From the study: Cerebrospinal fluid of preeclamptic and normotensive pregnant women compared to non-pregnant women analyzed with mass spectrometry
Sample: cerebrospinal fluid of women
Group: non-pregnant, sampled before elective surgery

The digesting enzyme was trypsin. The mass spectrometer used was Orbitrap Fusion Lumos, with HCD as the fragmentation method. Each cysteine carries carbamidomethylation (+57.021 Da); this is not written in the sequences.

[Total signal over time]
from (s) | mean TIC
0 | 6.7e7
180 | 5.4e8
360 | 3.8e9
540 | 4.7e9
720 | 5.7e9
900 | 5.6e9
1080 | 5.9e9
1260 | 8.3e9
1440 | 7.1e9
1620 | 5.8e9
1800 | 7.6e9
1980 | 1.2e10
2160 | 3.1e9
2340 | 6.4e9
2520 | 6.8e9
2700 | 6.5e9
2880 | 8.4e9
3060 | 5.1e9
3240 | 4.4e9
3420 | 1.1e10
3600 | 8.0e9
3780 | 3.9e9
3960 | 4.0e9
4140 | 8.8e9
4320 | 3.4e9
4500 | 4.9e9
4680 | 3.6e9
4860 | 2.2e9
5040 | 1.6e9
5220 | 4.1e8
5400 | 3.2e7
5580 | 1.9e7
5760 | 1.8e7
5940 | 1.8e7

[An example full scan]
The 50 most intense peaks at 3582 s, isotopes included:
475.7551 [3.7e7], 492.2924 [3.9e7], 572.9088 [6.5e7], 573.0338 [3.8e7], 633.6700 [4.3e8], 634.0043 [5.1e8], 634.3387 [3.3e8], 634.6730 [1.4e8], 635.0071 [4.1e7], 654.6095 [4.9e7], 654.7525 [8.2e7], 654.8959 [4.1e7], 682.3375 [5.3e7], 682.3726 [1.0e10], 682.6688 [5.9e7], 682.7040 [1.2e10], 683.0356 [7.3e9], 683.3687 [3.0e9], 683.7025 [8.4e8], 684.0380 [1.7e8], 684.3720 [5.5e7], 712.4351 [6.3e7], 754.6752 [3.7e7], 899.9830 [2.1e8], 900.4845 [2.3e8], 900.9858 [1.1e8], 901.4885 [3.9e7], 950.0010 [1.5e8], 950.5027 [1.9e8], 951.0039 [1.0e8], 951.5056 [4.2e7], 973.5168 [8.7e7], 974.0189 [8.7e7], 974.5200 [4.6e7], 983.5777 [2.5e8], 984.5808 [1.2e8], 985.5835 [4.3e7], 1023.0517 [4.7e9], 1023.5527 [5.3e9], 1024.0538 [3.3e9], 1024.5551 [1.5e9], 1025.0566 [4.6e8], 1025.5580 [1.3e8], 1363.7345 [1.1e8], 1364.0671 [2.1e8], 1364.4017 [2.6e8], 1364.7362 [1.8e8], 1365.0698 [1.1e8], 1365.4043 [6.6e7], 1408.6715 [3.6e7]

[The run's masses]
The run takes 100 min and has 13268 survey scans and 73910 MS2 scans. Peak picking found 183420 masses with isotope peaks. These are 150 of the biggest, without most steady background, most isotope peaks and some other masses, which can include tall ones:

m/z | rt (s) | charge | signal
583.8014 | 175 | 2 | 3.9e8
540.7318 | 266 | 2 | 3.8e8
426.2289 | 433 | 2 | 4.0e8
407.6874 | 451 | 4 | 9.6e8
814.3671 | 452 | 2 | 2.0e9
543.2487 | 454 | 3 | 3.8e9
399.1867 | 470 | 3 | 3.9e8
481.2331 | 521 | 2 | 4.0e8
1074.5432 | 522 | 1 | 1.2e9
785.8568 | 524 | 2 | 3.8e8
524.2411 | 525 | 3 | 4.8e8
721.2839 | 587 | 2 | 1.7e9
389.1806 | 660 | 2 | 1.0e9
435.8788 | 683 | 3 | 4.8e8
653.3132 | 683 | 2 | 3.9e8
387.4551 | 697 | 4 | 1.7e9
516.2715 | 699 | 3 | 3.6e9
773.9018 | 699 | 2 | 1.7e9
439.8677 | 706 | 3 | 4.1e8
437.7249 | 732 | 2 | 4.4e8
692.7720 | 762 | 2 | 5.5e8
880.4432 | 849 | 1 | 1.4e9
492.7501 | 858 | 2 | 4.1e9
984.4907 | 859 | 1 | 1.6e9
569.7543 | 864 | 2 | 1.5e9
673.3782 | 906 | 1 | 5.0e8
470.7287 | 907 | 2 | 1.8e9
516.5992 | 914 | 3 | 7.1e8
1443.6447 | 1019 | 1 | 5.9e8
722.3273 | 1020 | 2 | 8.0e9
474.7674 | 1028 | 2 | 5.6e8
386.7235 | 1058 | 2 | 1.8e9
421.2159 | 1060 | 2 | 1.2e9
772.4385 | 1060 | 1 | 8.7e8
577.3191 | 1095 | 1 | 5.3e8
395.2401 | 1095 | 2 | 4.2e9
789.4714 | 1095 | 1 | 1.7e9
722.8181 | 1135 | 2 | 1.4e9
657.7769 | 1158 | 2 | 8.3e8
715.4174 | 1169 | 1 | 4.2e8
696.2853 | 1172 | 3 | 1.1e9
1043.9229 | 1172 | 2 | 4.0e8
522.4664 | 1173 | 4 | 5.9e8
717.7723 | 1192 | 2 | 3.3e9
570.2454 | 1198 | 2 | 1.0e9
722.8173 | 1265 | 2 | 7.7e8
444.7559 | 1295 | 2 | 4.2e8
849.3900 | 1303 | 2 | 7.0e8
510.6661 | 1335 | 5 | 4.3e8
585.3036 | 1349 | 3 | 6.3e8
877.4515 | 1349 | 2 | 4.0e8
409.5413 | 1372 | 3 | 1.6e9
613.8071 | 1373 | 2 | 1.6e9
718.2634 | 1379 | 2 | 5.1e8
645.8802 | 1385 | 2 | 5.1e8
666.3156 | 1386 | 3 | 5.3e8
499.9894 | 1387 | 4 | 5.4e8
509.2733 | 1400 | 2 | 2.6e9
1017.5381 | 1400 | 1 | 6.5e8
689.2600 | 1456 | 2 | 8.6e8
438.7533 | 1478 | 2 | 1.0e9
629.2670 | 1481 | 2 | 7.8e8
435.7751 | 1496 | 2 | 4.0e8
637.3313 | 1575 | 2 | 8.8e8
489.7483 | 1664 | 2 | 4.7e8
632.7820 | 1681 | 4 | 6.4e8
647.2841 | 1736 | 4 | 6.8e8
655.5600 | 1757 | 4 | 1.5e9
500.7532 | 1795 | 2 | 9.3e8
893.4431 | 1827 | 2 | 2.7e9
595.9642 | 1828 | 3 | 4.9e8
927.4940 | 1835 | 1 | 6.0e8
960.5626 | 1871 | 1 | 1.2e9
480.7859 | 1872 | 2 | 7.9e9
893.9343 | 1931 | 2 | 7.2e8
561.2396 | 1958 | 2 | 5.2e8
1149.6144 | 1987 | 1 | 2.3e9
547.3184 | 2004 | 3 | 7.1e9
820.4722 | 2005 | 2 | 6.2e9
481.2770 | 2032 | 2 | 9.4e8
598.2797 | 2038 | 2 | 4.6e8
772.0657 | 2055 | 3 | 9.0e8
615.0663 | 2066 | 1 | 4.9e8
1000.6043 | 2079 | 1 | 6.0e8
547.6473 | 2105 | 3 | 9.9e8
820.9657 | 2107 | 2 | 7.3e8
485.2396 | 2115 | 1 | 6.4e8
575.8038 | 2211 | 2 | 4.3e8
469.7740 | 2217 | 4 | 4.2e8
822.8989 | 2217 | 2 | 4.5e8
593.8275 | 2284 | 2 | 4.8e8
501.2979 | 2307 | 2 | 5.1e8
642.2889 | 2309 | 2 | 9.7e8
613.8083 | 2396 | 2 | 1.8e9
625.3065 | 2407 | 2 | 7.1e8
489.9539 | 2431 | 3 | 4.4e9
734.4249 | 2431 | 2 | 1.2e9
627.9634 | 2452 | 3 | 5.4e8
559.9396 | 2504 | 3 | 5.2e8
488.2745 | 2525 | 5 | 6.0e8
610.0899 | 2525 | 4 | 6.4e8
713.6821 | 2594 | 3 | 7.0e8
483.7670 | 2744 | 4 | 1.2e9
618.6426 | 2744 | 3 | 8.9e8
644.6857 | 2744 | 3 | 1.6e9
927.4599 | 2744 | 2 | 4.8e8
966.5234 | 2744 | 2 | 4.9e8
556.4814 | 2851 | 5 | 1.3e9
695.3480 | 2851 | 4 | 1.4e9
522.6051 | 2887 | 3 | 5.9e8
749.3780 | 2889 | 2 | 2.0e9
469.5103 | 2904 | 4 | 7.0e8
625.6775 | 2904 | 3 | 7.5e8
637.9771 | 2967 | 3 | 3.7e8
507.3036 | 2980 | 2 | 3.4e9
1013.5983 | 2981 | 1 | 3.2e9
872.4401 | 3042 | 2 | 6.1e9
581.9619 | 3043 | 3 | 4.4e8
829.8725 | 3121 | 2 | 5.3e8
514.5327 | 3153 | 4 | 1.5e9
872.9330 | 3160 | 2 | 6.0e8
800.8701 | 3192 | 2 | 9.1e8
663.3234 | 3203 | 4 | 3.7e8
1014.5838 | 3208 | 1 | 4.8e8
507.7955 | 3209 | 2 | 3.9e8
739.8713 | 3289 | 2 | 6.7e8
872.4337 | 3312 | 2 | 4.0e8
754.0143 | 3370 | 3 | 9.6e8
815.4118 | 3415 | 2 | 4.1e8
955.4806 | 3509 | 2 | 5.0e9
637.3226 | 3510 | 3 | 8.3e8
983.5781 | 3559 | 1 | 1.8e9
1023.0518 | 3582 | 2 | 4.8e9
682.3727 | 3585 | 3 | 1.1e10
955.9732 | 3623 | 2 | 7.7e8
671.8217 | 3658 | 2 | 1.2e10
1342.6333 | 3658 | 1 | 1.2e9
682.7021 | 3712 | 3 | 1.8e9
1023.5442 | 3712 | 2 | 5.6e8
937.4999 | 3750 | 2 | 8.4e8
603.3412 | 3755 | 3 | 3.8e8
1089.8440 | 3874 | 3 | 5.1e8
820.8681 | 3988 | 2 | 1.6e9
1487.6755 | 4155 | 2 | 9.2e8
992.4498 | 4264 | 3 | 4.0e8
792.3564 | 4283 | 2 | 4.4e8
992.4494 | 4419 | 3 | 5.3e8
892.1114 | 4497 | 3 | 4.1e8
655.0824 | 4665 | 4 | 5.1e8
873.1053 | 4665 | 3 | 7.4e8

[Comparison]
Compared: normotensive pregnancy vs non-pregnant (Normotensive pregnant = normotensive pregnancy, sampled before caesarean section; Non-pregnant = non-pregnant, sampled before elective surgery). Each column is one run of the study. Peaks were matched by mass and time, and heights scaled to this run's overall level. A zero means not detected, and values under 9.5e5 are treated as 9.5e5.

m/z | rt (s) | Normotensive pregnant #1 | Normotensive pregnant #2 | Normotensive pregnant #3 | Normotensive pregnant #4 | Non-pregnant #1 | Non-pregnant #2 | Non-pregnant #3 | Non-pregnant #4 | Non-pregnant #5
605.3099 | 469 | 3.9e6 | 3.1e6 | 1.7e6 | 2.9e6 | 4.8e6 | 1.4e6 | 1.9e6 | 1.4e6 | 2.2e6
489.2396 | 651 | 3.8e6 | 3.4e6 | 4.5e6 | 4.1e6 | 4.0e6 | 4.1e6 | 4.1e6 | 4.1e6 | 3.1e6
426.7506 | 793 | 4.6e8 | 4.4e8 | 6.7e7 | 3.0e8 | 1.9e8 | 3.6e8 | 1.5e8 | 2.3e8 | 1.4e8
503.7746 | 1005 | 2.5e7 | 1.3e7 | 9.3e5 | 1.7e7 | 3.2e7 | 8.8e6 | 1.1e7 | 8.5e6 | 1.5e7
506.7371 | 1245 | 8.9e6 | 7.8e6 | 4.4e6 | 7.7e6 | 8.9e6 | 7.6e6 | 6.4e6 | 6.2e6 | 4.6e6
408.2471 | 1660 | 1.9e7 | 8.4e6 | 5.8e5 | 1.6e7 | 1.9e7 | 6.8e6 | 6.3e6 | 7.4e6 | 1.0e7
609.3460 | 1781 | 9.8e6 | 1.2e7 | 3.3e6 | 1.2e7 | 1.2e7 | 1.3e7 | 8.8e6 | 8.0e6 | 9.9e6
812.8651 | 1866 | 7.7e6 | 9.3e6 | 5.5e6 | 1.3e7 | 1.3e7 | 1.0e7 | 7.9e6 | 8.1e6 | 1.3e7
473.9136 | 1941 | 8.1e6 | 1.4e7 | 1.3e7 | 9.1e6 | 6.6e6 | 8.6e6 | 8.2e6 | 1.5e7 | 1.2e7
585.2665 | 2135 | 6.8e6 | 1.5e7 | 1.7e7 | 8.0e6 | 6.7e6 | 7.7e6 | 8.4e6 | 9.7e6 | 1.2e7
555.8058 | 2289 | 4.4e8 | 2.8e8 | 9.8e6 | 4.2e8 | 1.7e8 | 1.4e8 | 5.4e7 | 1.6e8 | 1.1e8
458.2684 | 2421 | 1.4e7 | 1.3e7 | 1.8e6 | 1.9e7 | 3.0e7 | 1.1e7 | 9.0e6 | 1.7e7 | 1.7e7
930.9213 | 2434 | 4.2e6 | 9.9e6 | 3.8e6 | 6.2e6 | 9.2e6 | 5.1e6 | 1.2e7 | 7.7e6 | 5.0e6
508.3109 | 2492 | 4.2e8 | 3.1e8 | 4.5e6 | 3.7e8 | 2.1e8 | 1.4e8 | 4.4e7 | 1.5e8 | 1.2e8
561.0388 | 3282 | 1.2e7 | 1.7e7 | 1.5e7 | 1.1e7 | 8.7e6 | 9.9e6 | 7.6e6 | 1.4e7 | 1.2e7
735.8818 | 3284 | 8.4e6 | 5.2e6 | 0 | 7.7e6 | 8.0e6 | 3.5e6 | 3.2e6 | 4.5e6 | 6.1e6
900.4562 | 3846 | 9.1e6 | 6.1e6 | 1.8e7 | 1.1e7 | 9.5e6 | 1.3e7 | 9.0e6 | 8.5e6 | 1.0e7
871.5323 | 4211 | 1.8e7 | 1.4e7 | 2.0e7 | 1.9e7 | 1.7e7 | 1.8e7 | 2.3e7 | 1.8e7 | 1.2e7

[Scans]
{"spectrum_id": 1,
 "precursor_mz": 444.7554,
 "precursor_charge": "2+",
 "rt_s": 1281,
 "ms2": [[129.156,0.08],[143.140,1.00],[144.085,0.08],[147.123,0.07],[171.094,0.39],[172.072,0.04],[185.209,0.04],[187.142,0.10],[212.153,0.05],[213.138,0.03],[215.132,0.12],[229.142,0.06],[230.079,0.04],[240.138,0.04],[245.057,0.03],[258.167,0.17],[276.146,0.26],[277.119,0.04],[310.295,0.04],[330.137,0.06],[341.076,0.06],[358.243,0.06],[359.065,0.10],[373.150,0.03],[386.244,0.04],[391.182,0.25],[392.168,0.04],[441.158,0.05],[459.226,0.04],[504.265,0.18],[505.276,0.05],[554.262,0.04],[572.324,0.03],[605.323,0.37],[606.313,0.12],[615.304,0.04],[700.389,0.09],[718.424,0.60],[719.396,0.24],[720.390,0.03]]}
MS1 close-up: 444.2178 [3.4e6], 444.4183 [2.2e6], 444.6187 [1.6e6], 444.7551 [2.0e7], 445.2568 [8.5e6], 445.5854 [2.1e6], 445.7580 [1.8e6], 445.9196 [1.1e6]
Putative peptide: AVLTIDEK
Assignment confidence: very strong
Other possibilities: n/a
From: Alpha-1-antitrypsin (SERPINA1, P01009) (or a close relative)
Assigned peaks: 718.424: y6, 605.323: y5, 276.146: y2, 391.182: y3, 504.265: y4, 700.389: y6-H2O, 505.276: y4 M+1

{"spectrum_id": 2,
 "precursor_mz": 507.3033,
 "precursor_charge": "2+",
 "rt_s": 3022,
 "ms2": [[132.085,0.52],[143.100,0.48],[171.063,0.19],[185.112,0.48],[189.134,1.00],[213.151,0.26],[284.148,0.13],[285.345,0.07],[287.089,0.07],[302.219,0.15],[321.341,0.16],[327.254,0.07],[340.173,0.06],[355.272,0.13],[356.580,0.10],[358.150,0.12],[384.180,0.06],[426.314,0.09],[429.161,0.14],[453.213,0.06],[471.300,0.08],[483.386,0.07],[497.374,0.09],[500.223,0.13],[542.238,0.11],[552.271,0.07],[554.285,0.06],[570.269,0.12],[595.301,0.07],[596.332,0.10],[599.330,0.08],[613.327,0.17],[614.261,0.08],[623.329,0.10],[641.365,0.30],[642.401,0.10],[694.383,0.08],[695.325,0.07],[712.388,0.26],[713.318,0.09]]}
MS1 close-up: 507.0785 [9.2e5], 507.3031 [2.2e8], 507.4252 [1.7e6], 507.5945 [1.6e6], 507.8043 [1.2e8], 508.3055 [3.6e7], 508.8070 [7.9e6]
Putative peptide: LVAASQAALGL
Assignment confidence: weak
Other possibilities: n/a
From: Albumin (ALB, P02768), if the peptide is right
Assigned peaks: 641.365: b7, 712.388: b8, 302.219: y3, 623.329: b7-H2O, 694.383: b8-H2O

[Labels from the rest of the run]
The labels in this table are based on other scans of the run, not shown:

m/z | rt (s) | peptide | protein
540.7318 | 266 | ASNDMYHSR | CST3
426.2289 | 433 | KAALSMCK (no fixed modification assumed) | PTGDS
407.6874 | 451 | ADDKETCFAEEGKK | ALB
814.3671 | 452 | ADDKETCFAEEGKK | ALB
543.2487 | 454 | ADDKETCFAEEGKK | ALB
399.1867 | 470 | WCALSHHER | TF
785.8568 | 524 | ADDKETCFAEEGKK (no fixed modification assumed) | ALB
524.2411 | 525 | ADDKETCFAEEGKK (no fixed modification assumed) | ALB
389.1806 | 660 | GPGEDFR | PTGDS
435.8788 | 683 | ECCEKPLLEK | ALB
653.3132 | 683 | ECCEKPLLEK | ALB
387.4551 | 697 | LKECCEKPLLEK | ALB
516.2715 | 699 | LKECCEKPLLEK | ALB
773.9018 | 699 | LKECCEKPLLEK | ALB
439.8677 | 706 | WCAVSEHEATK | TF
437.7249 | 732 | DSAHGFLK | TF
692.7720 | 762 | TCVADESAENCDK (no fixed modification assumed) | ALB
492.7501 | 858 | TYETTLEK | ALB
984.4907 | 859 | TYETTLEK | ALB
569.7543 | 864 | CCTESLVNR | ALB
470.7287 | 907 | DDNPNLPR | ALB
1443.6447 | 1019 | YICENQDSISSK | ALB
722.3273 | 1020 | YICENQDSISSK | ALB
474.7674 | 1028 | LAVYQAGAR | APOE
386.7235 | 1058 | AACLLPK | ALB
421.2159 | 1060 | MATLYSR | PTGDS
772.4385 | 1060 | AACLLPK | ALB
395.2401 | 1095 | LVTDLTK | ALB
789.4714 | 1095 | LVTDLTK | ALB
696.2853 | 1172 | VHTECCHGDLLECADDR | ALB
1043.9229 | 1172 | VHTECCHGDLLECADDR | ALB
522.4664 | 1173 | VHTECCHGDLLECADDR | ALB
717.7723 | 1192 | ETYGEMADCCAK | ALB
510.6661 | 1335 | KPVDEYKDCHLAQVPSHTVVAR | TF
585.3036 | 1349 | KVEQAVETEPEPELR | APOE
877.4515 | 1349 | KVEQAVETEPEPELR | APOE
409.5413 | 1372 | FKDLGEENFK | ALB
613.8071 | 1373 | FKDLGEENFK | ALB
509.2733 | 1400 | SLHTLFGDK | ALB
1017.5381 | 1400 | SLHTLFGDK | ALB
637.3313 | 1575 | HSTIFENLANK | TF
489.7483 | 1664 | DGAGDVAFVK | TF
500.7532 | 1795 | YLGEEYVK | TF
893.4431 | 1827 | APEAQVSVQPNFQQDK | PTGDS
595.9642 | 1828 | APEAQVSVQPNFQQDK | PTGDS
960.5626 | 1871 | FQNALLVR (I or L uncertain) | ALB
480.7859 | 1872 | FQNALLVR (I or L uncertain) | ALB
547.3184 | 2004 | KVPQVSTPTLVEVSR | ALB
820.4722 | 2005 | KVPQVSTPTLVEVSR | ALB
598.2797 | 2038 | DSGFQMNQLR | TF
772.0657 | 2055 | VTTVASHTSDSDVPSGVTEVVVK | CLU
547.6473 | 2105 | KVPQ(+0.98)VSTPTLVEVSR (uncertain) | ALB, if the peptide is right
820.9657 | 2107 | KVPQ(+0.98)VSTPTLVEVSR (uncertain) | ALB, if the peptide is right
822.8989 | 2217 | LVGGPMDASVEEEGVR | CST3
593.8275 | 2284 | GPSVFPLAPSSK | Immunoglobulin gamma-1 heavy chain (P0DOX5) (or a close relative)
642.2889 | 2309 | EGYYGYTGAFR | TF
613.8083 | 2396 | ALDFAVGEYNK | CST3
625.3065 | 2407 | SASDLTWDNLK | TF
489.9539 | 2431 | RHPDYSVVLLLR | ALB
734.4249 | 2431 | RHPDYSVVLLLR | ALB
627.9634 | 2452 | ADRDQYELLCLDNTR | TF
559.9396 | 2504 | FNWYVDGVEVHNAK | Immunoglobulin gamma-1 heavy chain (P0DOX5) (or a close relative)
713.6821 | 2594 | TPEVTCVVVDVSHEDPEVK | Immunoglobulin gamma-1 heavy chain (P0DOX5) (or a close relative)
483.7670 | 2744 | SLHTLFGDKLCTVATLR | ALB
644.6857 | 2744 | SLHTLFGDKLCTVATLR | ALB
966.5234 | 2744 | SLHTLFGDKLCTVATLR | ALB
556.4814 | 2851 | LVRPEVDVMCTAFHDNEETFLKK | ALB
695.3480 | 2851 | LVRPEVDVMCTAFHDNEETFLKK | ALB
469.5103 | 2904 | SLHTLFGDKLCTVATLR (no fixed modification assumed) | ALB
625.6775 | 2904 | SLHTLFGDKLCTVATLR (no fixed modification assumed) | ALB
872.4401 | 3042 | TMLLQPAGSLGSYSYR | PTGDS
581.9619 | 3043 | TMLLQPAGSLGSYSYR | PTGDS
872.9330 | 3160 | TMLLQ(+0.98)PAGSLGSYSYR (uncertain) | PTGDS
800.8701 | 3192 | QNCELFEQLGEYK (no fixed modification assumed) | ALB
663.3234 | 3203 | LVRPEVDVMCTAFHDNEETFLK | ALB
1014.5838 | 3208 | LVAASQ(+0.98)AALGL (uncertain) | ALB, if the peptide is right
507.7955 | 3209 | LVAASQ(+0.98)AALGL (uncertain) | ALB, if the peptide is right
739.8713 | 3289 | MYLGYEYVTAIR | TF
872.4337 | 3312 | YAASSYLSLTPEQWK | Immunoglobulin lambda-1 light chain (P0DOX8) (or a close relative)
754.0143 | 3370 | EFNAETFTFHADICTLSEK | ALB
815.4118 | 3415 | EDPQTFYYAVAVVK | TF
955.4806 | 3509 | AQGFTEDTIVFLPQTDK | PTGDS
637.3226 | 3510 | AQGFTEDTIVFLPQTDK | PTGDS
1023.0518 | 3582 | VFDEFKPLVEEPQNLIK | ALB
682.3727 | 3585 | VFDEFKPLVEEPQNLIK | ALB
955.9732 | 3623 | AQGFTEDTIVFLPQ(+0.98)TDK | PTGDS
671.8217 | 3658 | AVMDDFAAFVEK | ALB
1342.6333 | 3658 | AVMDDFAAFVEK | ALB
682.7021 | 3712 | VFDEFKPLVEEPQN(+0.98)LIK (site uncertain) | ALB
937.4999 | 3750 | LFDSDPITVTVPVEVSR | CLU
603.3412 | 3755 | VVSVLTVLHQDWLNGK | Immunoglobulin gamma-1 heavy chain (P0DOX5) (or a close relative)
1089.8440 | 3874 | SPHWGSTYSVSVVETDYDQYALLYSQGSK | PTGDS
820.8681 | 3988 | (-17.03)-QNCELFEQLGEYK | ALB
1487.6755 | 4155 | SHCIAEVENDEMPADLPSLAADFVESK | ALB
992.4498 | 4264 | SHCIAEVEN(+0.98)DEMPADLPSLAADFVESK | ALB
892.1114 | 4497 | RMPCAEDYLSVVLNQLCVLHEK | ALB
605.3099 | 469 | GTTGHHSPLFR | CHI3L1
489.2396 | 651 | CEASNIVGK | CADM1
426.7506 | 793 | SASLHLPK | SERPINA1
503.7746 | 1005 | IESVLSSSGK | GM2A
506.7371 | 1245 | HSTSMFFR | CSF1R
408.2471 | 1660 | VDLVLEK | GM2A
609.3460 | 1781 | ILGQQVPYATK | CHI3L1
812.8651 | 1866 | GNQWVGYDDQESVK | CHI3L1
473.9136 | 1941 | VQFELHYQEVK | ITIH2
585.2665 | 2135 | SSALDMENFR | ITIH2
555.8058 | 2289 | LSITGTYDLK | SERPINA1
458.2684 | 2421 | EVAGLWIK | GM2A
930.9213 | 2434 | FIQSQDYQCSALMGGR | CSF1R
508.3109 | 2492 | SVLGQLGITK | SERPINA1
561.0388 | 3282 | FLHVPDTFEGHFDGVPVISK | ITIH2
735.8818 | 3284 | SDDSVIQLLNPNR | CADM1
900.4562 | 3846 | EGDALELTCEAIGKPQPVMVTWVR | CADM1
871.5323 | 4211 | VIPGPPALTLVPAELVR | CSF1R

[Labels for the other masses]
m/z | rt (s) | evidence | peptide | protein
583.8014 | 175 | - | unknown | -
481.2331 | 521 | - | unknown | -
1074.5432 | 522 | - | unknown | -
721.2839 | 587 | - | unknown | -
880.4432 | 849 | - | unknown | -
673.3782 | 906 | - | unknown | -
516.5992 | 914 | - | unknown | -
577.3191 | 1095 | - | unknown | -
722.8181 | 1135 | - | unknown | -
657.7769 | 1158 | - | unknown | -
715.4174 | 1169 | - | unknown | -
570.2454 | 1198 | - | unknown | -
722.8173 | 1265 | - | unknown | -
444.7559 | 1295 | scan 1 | AVLTIDEK | SERPINA1 (or a close relative)
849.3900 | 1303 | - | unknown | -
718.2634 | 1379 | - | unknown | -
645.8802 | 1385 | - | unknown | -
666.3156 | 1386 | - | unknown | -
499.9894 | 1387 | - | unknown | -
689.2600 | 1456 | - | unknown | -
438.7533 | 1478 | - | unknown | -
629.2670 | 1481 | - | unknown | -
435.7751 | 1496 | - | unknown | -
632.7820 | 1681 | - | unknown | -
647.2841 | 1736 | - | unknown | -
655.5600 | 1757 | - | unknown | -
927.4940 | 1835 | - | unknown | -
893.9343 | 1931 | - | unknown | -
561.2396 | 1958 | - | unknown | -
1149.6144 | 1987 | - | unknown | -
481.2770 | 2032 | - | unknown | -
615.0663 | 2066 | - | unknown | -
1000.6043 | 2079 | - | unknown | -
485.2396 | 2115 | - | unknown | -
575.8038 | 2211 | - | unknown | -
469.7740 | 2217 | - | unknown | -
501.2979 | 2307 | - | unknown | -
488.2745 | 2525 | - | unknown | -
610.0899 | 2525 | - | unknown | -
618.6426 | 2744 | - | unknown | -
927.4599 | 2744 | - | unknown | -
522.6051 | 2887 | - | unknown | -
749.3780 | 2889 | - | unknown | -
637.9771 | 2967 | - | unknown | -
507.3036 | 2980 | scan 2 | LVAASQAALGL (uncertain) | ALB, if the peptide is right
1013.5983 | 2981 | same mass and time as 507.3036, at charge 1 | LVAASQAALGL (uncertain) | ALB, if the peptide is right
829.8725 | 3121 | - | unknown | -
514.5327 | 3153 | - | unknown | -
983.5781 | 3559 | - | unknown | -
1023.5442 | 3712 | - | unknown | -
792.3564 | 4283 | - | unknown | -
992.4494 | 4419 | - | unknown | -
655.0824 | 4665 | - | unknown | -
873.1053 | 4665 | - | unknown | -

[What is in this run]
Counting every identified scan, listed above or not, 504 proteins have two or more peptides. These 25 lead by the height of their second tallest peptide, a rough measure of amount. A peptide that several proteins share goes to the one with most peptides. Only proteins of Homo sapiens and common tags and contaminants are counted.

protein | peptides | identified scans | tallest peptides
Albumin (ALB, P02768) | 267 | 2371 | 1.3e10 1.2e10 1.1e10
Prostaglandin-H2 D-isomerase (PTGDS, P41222) | 40 | 239 | 6.1e9 5.0e9 2.7e9
Cystatin-C (CST3, P01034) | 41 | 239 | 3.0e9 1.8e9 4.5e8
Serotransferrin (TF, P02787) | 132 | 468 | 1.2e9 1.1e9 9.7e8
Clusterin (CLU, P10909) | 44 | 132 | 9.0e8 8.4e8 4.5e8
Apolipoprotein E (APOE, P02649) | 39 | 103 | 7.8e8 5.6e8 5.1e8
Immunoglobulin gamma-1 heavy chain (P0DOX5) | 37 | 135 | 7.0e8 5.2e8 4.8e8
Trypsin (P00761, Sus scrofa), a common contaminant | 16 | 48 | 1.9e9 4.2e8 2.8e8
Alpha-1-antitrypsin (SERPINA1, P01009) | 43 | 119 | 4.2e8 3.5e8 2.1e8
Apolipoprotein D (APOD, P05090) | 14 | 46 | 3.7e8 3.3e8 3.0e8
Beta-2-microglobulin (B2M, P61769) | 10 | 30 | 3.0e8 2.9e8 1.8e8
Hemopexin (HPX, P02790) | 34 | 95 | 3.4e8 2.7e8 2.4e8
Immunoglobulin lambda-1 light chain (P0DOX8) (or a close relative) | 13 | 24 | 4.0e8 2.3e8 2.8e7
Immunoglobulin kappa constant (IGKC, P01834) | 22 | 81 | 2.1e8 2.0e8 1.4e8
Dickkopf-related protein 3 (DKK3, Q9UBP4) | 25 | 68 | 2.5e8 1.9e8 1.4e8
Immunoglobulin heavy constant gamma 3 (IGHG3, P01860) | 12 | 37 | 2.3e8 1.8e8 3.4e7
Angiotensinogen (AGT, P01019) | 35 | 95 | 1.7e8 1.6e8 1.3e8
Chromogranin-A (CHGA, P10645) | 43 | 100 | 1.5e8 1.3e8 8.7e7
Osteopontin (SPP1, P10451) | 27 | 75 | 3.0e8 1.3e8 1.1e8
Alpha-1-antichymotrypsin (SERPINA3, P01011) | 23 | 43 | 1.4e8 1.3e8 1.0e8
Apolipoprotein A-I (APOA1, P02647) | 25 | 42 | 1.5e8 1.3e8 7.1e7
Alpha-1-acid glycoprotein 1 (ORM1, P02763) | 16 | 42 | 1.8e8 1.3e8 1.0e8
Complement C3 (C3, P01024) | 129 | 310 | 1.2e8 1.2e8 1.2e8
Secretogranin-1 (CHGB, P05060) | 79 | 158 | 1.8e8 1.1e8 9.3e7
Amyloid beta precursor like protein 1 (APLP1, P51693) | 30 | 77 | 1.4e8 1.1e8 7.8e7

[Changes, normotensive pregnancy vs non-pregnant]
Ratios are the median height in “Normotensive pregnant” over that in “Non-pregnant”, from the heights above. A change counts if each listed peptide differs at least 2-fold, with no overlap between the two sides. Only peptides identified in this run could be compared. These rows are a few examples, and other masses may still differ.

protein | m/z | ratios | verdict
Alpha-1-antitrypsin (SERPINA1, P01009) | 508.3109, 426.7506, 555.8058 | 2.4, 1.9, 2.5 | no clear change
Ganglioside GM2 activator (GM2A, P17900) | 503.7746, 458.2684, 408.2471 | 1.4, 0.79, 1.6 | no clear change
Inter-alpha-trypsin inhibitor heavy chain H2 (ITIH2, P19823) | 561.0388, 585.2665, 473.9136 | 1.4, 1.4, 1.3 | no clear change
Chitinase-3-like protein 1 (CHI3L1, P36222) | 812.8651, 609.3460, 605.3099 | 0.85, 1.1, 1.6 | no clear change
Cell adhesion molecule 1 (CADM1, Q9BY67) | 900.4562, 735.8818, 489.2396 | 1.1, 1.4, 0.96 | no clear change
Macrophage colony-stimulating factor 1 receptor (CSF1R, P07333) | 871.5323, 930.9213, 506.7371 | 1, 0.68, 1.2 | no clear change

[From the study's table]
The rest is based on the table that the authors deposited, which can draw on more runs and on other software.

Title: Protein composition of cerebrospinal fluid from non-pregnant women

Cerebrospinal fluid was collected from non-pregnant women during spinal anaesthesia for elective surgery, before any anaesthetic was given, and cells were removed by centrifugation. CSF is largely an ultrafiltrate of blood plasma, with additional proteins secreted by the choroid plexus, meninges and brain. These women served as the reference group in a study of CSF in normal and preeclamptic pregnancy.

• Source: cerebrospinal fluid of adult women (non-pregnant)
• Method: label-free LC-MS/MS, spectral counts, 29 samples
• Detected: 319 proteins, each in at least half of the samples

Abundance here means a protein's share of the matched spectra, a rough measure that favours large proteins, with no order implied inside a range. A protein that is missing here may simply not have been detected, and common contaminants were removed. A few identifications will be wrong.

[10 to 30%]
ALB (Albumin).

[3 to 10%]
C3 (Complement C3); TF (Serotransferrin).

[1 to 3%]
A2M (Alpha-2-macroglobulin); CFH (Complement factor H); CHGB (Secretogranin-1); CP (Ceruloplasmin); CST3 (Cystatin-C); FN1 (Fibronectin); GSN (Gelsolin); IGHG1 (Immunoglobulin heavy constant gamma 1); IGKC (Immunoglobulin kappa constant); PTGDS (Prostaglandin-H2 D-isomerase); SERPINA1 (Alpha-1-antitrypsin); SPARCL1 (SPARC-like protein 1).

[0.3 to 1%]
A1BG (Alpha-1B-glycoprotein); AGT (Angiotensinogen); AHSG (Alpha-2-HS-glycoprotein); APLP1 (Amyloid beta precursor like protein 1); APOA1 (Apolipoprotein A-I); APOD (Apolipoprotein D); APOE (Apolipoprotein E); APOH (Beta-2-glycoprotein 1); APP (Amyloid-beta precursor protein); C1S (Complement C1s subcomponent); C4A (Complement C4-A); C4B (Complement C4-B); C7 (Complement component C7); CFB (Complement factor B); CHGA (Chromogranin-A); CHL1 (Neural cell adhesion molecule L1-like protein); CLSTN1 (Calsyntenin-1); CLU (Clusterin); CNDP1 (Beta-Ala-His dipeptidase); CNTN1 (Contactin-1); CRTAC1 (Cartilage acidic protein 1); DKK3 (Dickkopf-related protein 3); EFEMP1 (EGF-containing fibulin-like extracellular matrix protein 1); ENPP2 (Autotaxin).
F2 (Prothrombin); FBLN1 (Fibulin-1); FCGBP (IgGFc-binding protein); FGA (Fibrinogen alpha chain); FGB (Fibrinogen beta chain); GC (Vitamin D-binding protein); HP (Haptoglobin); HPX (Hemopexin); HRG (Histidine-rich glycoprotein); IGFBP7 (Insulin-like growth factor-binding protein 7); IGHA1 (Immunoglobulin heavy constant alpha 1); IGHG2 (Immunoglobulin heavy constant gamma 2); IGHG3 (Immunoglobulin heavy constant gamma 3); IGHG4 (Immunoglobulin heavy constant gamma 4); IGLC2 (Ig lambda-2 chain C regions); ITIH2 (Inter-alpha-trypsin inhibitor heavy chain H2); KLK6 (Kallikrein-6); KNG1 (Kininogen-1); LGALS3BP (Galectin-3-binding protein); NCAM1 (Neural cell adhesion molecule 1); NELL2 (Protein kinase C-binding protein NELL2); NRCAM (Neuronal cell adhesion molecule); ORM1 (Alpha-1-acid glycoprotein 1); PLG (Plasminogen).
SCG2 (Secretogranin-2); SCG3 (Secretogranin-3); SERPINA3 (Alpha-1-antichymotrypsin); SERPINC1 (Antithrombin-III); SERPINF1 (Pigment epithelium-derived factor); SPP1 (Osteopontin); TTR (Transthyretin); VGF (Neurosecretory protein VGF).

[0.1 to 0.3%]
AFM (Afamin); ALDOA (Fructose-bisphosphate aldolase A); ALDOC (Fructose-bisphosphate aldolase C); AMBP (Protein AMBP); APLP2 (Amyloid beta precursor like protein 2); APOA4 (Apolipoprotein A-IV); AZGP1 (Zinc-alpha-2-glycoprotein); B2M (Beta-2-microglobulin); B4GAT1 (Beta-1,4-glucuronyltransferase 1); BASP1 (Brain acid soluble protein 1); BCAN (Brevican core protein); C1R (Complement C1r subcomponent); C5 (Complement C5); C6 (Complement component C6); C9 (Complement component C9); CACNA2D1 (Voltage-dependent calcium channel subunit alpha-2/delta-1); CADM1 (Cell adhesion molecule 1); CADM3 (Cell adhesion molecule 3); CADM4 (Cell adhesion molecule 4); CALR (Calreticulin); CD14 (Monocyte differentiation antigen CD14); CDH2 (Cadherin-2); CFI (Complement factor I); CLEC3B (Tetranectin); CNTN2 (Contactin-2); COL1A1 (Collagen alpha-1(I) chain); COL1A2 (Collagen alpha-2(I) chain); COL6A1 (Collagen alpha-1(VI) chain); CPE (Carboxypeptidase E).
CTSD (Cathepsin D); DAG1 (Dystroglycan 1); ECM1 (Extracellular matrix protein 1); ENDOD1 (Endonuclease domain-containing 1 protein); EPHA4 (Ephrin type-A receptor 4); F12 (Coagulation factor XII); F5 (Coagulation factor V); FAM3C (Protein FAM3C); FAT2 (Protocadherin Fat 2); FGG (Fibrinogen gamma chain); GM2A (Ganglioside GM2 activator); HSPG2 (Basement membrane-specific heparan sulfate proteoglycan core protein); IGFBP2 (Insulin-like growth factor-binding protein 2); IGFBP6 (Insulin-like growth factor-binding protein 6); IGHM (Immunoglobulin heavy constant mu); IGLL5 (Immunoglobulin lambda-like polypeptide 5); ITIH1 (Inter-alpha-trypsin inhibitor heavy chain H1); ITIH4 (Inter-alpha-trypsin inhibitor heavy chain H4); LDHB (L-lactate dehydrogenase B chain); LSAMP (Limbic system-associated membrane protein); LUM (Lumican); MCAM (Cell surface glycoprotein MUC18); MEGF8 (Multiple epidermal growth factor-like domains protein 8); MMP2 (72 kDa type IV collagenase); NCAM2 (Neural cell adhesion molecule 2); NCAN (Neurocan core protein); NEGR1 (Neuronal growth regulator 1); NEO1 (Neogenin); NFASC (Neurofascin).
NPC2 (NPC intracellular cholesterol transporter 2); NPTXR (Neuronal pentraxin receptor); NRXN1 (Neurexin-1); NRXN2 (Neurexin-2); NRXN3 (Neurexin-3); NTM (Neurotrimin); OGN (Mimecan); OPCML (Opioid-binding protein/cell adhesion molecule); ORM2 (Alpha-1-acid glycoprotein 2); PAM (Peptidyl-glycine alpha-amidating monooxygenase); PCOLCE (Procollagen C-endopeptidase enhancer 1); PCSK1N (ProSAAS); PEBP1 (Phosphatidylethanolamine-binding protein 1); PGLYRP2 (N-acetylmuramoyl-L-alanine amidase); PKM (Pyruvate kinase PKM); PLTP (Phospholipid transfer protein); PON1 (Serum paraoxonase/arylesterase 1); PRNP (Major prion protein); PROS1 (Vitamin K-dependent protein S); PTPRS (Receptor-type tyrosine-protein phosphatase S); PTPRZ1 (Receptor-type tyrosine-protein phosphatase zeta); RBP4 (Retinol-binding protein 4); RELN (Reelin); RNASE1 (Ribonuclease pancreatic); SCG5 (Neuroendocrine protein 7B2); SEMA7A (Semaphorin-7A); SERPINA6 (Corticosteroid-binding globulin); SERPIND1 (Heparin cofactor 2); SERPINF2 (Alpha-2-antiplasmin).
SERPING1 (Plasma protease C1 inhibitor); SEZ6 (Seizure protein 6 homolog); SEZ6L (Seizure 6-like protein); SEZ6L2 (Seizure 6-like protein 2); SIRPA (Tyrosine-protein phosphatase non-receptor type substrate 1); SOD1 (Superoxide dismutase [Cu-Zn]); SOD3 (Extracellular superoxide dismutase [Cu-Zn]); SPARC (SPARC); TGOLN2 (Trans-Golgi network integral membrane protein 2); THY1 (Thy-1 membrane glycoprotein); TIMP2 (Metalloproteinase inhibitor 2); TMEM132A (Transmembrane protein 132A); TNXB (Tenascin-X); VSTM2A (V-set and transmembrane domain-containing protein 2A); VTN (Vitronectin); WFIKKN2 (WAP, Kazal, immunoglobulin, Kunitz and NTR domain-containing protein 2).

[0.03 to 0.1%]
ACTB/ACTG1 (Actin, cytoplasmic 1); ADAM22 (Disintegrin and metalloproteinase domain-containing protein 22); ADGRL1 (Adhesion G protein-coupled receptor L1); AEBP1 (Adipocyte enhancer-binding protein 1); AGA (N(4)-(beta-N-acetylglucosaminyl)-L-asparaginase); ALCAM (CD166 antigen); APOA2 (Apolipoprotein A-II); ATRN (Attractin); AXL (Tyrosine-protein kinase receptor UFO); BPNT2 (Golgi-resident adenosine 3',5'-bisphosphate 3'-phosphatase); BTD (Biotinidase); C1QB (Complement C1q subcomponent subunit B); C1QC (Complement C1q subcomponent subunit C); C1QTNF3 (Complement C1q tumor necrosis factor-related protein 3); C1RL (Complement C1r subcomponent-like protein); C2 (Complement C2); C8A (Complement component C8 alpha chain); C8B (Complement component C8 beta chain); CADM2 (Cell adhesion molecule 2); CANT1 (Soluble calcium-activated nucleotidase 1); CD163 (Scavenger receptor cysteine-rich type 1 protein M130); CD55 (Complement decay-accelerating factor); CD59 (CD59 glycoprotein); CD99L2 (CD99 antigen-like protein 2); CDH13 (Cadherin-13); CFD (Complement factor D); CFHR1 (Complement factor H-related protein 1); CGREF1 (Cell growth regulator with EF hand domain protein 1); CHI3L1 (Chitinase-3-like protein 1); CLSTN3 (Calsyntenin-3).
CNTNAP2 (Contactin-associated protein-like 2); CNTNAP4 (Contactin-associated protein-like 4); COL18A1 (Collagen alpha-1(XVIII) chain); CPB2 (Carboxypeptidase B2); CPQ (Carboxypeptidase Q); CSF1R (Macrophage colony-stimulating factor 1 receptor); CTSH (Pro-cathepsin H); CTSL (Procathepsin L); DCC (Netrin receptor DCC); DCN (Decorin); DNER (Delta and Notch-like epidermal growth factor-related receptor); ECM2 (Extracellular matrix protein 2); F10 (Coagulation factor X); FBLN2 (Fibulin-2); FBLN5 (Fibulin-5); FETUB (Fetuin-B); FSTL1 (Follistatin-related protein 1); FSTL4 (Follistatin-related protein 4); GDA (Guanine deaminase); GFRA2 (GDNF family receptor alpha-2); GOLM1 (Golgi membrane protein 1); GPR158 (Metabotropic glycine receptor); HABP2 (Factor VII-activating protease); HBA1 (Hemoglobin subunit alpha); HBB (Hemoglobin subunit beta); HYOU1 (Hypoxia up-regulated protein 1); ICAM5 (Intercellular adhesion molecule 5); IGF2 (Insulin-like growth factor 2); IGFBP4 (Insulin-like growth factor-binding protein 4); IGHA2 (Immunoglobulin heavy constant alpha 2).
IGHV1-46 (Immunoglobulin heavy variable 1-46); IGHV3-23 (Immunoglobulin heavy variable 3-23); IGHV3-7 (Immunoglobulin heavy variable 3-7); IGHV4-34 (Immunoglobulin heavy variable 4-34); IGKV1-5 (Immunoglobulin kappa variable 1-5); IGKV2D-28 (Immunoglobulin kappa variable 2D-28); IGKV3-11 (Immunoglobulin kappa variable 3-11); IGKV3-20 (Immunoglobulin kappa variable 3-20); IGLC7 (Immunoglobulin lambda constant 7); IGLV3-21 (Immunoglobulin lambda variable 3-21); IGSF8 (Immunoglobulin superfamily member 8); ISLR (Immunoglobulin superfamily containing leucine-rich repeat protein); ITIH5 (Inter-alpha-trypsin inhibitor heavy chain H5); KLKB1 (Plasma kallikrein); L1CAM (Neural cell adhesion molecule L1); LCAT (Phosphatidylcholine-sterol acyltransferase); LMAN2 (Vesicular integral-membrane protein VIP36); LRG1 (Leucine-rich alpha-2-glycoprotein); LRRC4B (Leucine-rich repeat-containing protein 4B); LTBP4 (Latent-transforming growth factor beta-binding protein 4); LY6H (Lymphocyte antigen 6H); MDH1 (Malate dehydrogenase, cytoplasmic); MEGF10 (Multiple epidermal growth factor-like domains protein 10); MFAP4 (Microfibril-associated glycoprotein 4); NPTX1 (Neuronal pentraxin-1); NUCB1 (Nucleobindin-1); OLFML3 (Olfactomedin-like protein 3); OMD (Osteomodulin); PAPLN (Papilin); PARK7 (Parkinson disease protein 7).
PCDH1 (Protocadherin-1); PENK (Proenkephalin-A); PI16 (Peptidase inhibitor 16); PIK3IP1 (Phosphoinositide-3-kinase-interacting protein 1); PLXDC2 (Plexin domain-containing protein 2); POMGNT1 (Protein O-linked-mannose beta-1,2-N-acetylglucosaminyltransferase 1); PRKCSH (Glucosidase 2 subunit beta); PRRT3 (Proline-rich transmembrane protein 3); PSAP (Prosaposin); PTPRD (Receptor-type tyrosine-protein phosphatase delta); PTPRN2 (Receptor-type tyrosine-protein phosphatase N2); QSOX1 (Sulfhydryl oxidase 1); RGMB (Repulsive guidance molecule B); RNASE4 (Ribonuclease 4); RNASET2 (Ribonuclease T2); SERPINA5 (Plasma serine protease inhibitor); SERPINI1 (Neuroserpin); SPOCK1 (Testican-1); SPOCK2 (Testican-2); SULF2 (Extracellular sulfatase Sulf-2); TGFBI (Transforming growth factor-beta-induced protein ig-h3); TMSB4X (Thymosin beta-4); TPI1 (Triosephosphate isomerase); UBB/UBC/RPS27A/… (Polyubiquitin-B); VSTM2B (V-set and transmembrane domain-containing protein 2B).

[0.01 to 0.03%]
AGRN (Agrin); ATP6AP1 (V-type proton ATPase subunit S1); ATP6AP2 (Renin receptor); CCN3 (CCN family member 3); CDH4 (Cadherin-4); COL6A3 (Collagen alpha-3(VI) chain); COLEC12 (Collectin-12); CTBS (Di-N-acetylchitobiase); CTSB (Cathepsin B); EFNB2 (Ephrin-B2); ENO2 (Gamma-enolase); EPHA7 (Ephrin type-A receptor 7); FMOD (Fibromodulin); GASK1B (Golgi-associated kinase 1B); GOT1 (Aspartate aminotransferase, cytoplasmic); GPR37 (Prosaposin receptor GPR37); HPR (Haptoglobin-related protein); IGKV2-30 (Immunoglobulin kappa variable 2-30); IGKV4-1 (Immunoglobulin kappa variable 4-1); LTBP1 (Latent-transforming growth factor beta-binding protein 1); OMG (Oligodendrocyte-myelin glycoprotein); PEBP4 (Phosphatidylethanolamine-binding protein 4); PLXNB2 (Plexin-B2); PTPRF (Receptor-type tyrosine-protein phosphatase F).
PTPRG (Receptor-type tyrosine-protein phosphatase gamma); SELENOP (Selenoprotein P); SERPINA7 (Thyroxine-binding globulin); TAFA5 (Chemokine-like protein TAFA-5); TNFRSF21 (Tumor necrosis factor receptor superfamily member 21); TNR (Tenascin-R).

Plasma-derived proteins such as albumin, transferrin, complement C3 and immunoglobulins make up much of the list, as expected for CSF. Alongside them sit proteins made within the central nervous system, including prostaglandin-H2 D-isomerase (beta-trace, a classic CSF marker), cystatin C, chromogranins, secretogranins and neural adhesion molecules such as contactin-1, NrCAM and NCAM1. Values are each protein's share of the total spectral counts, not absolute amounts.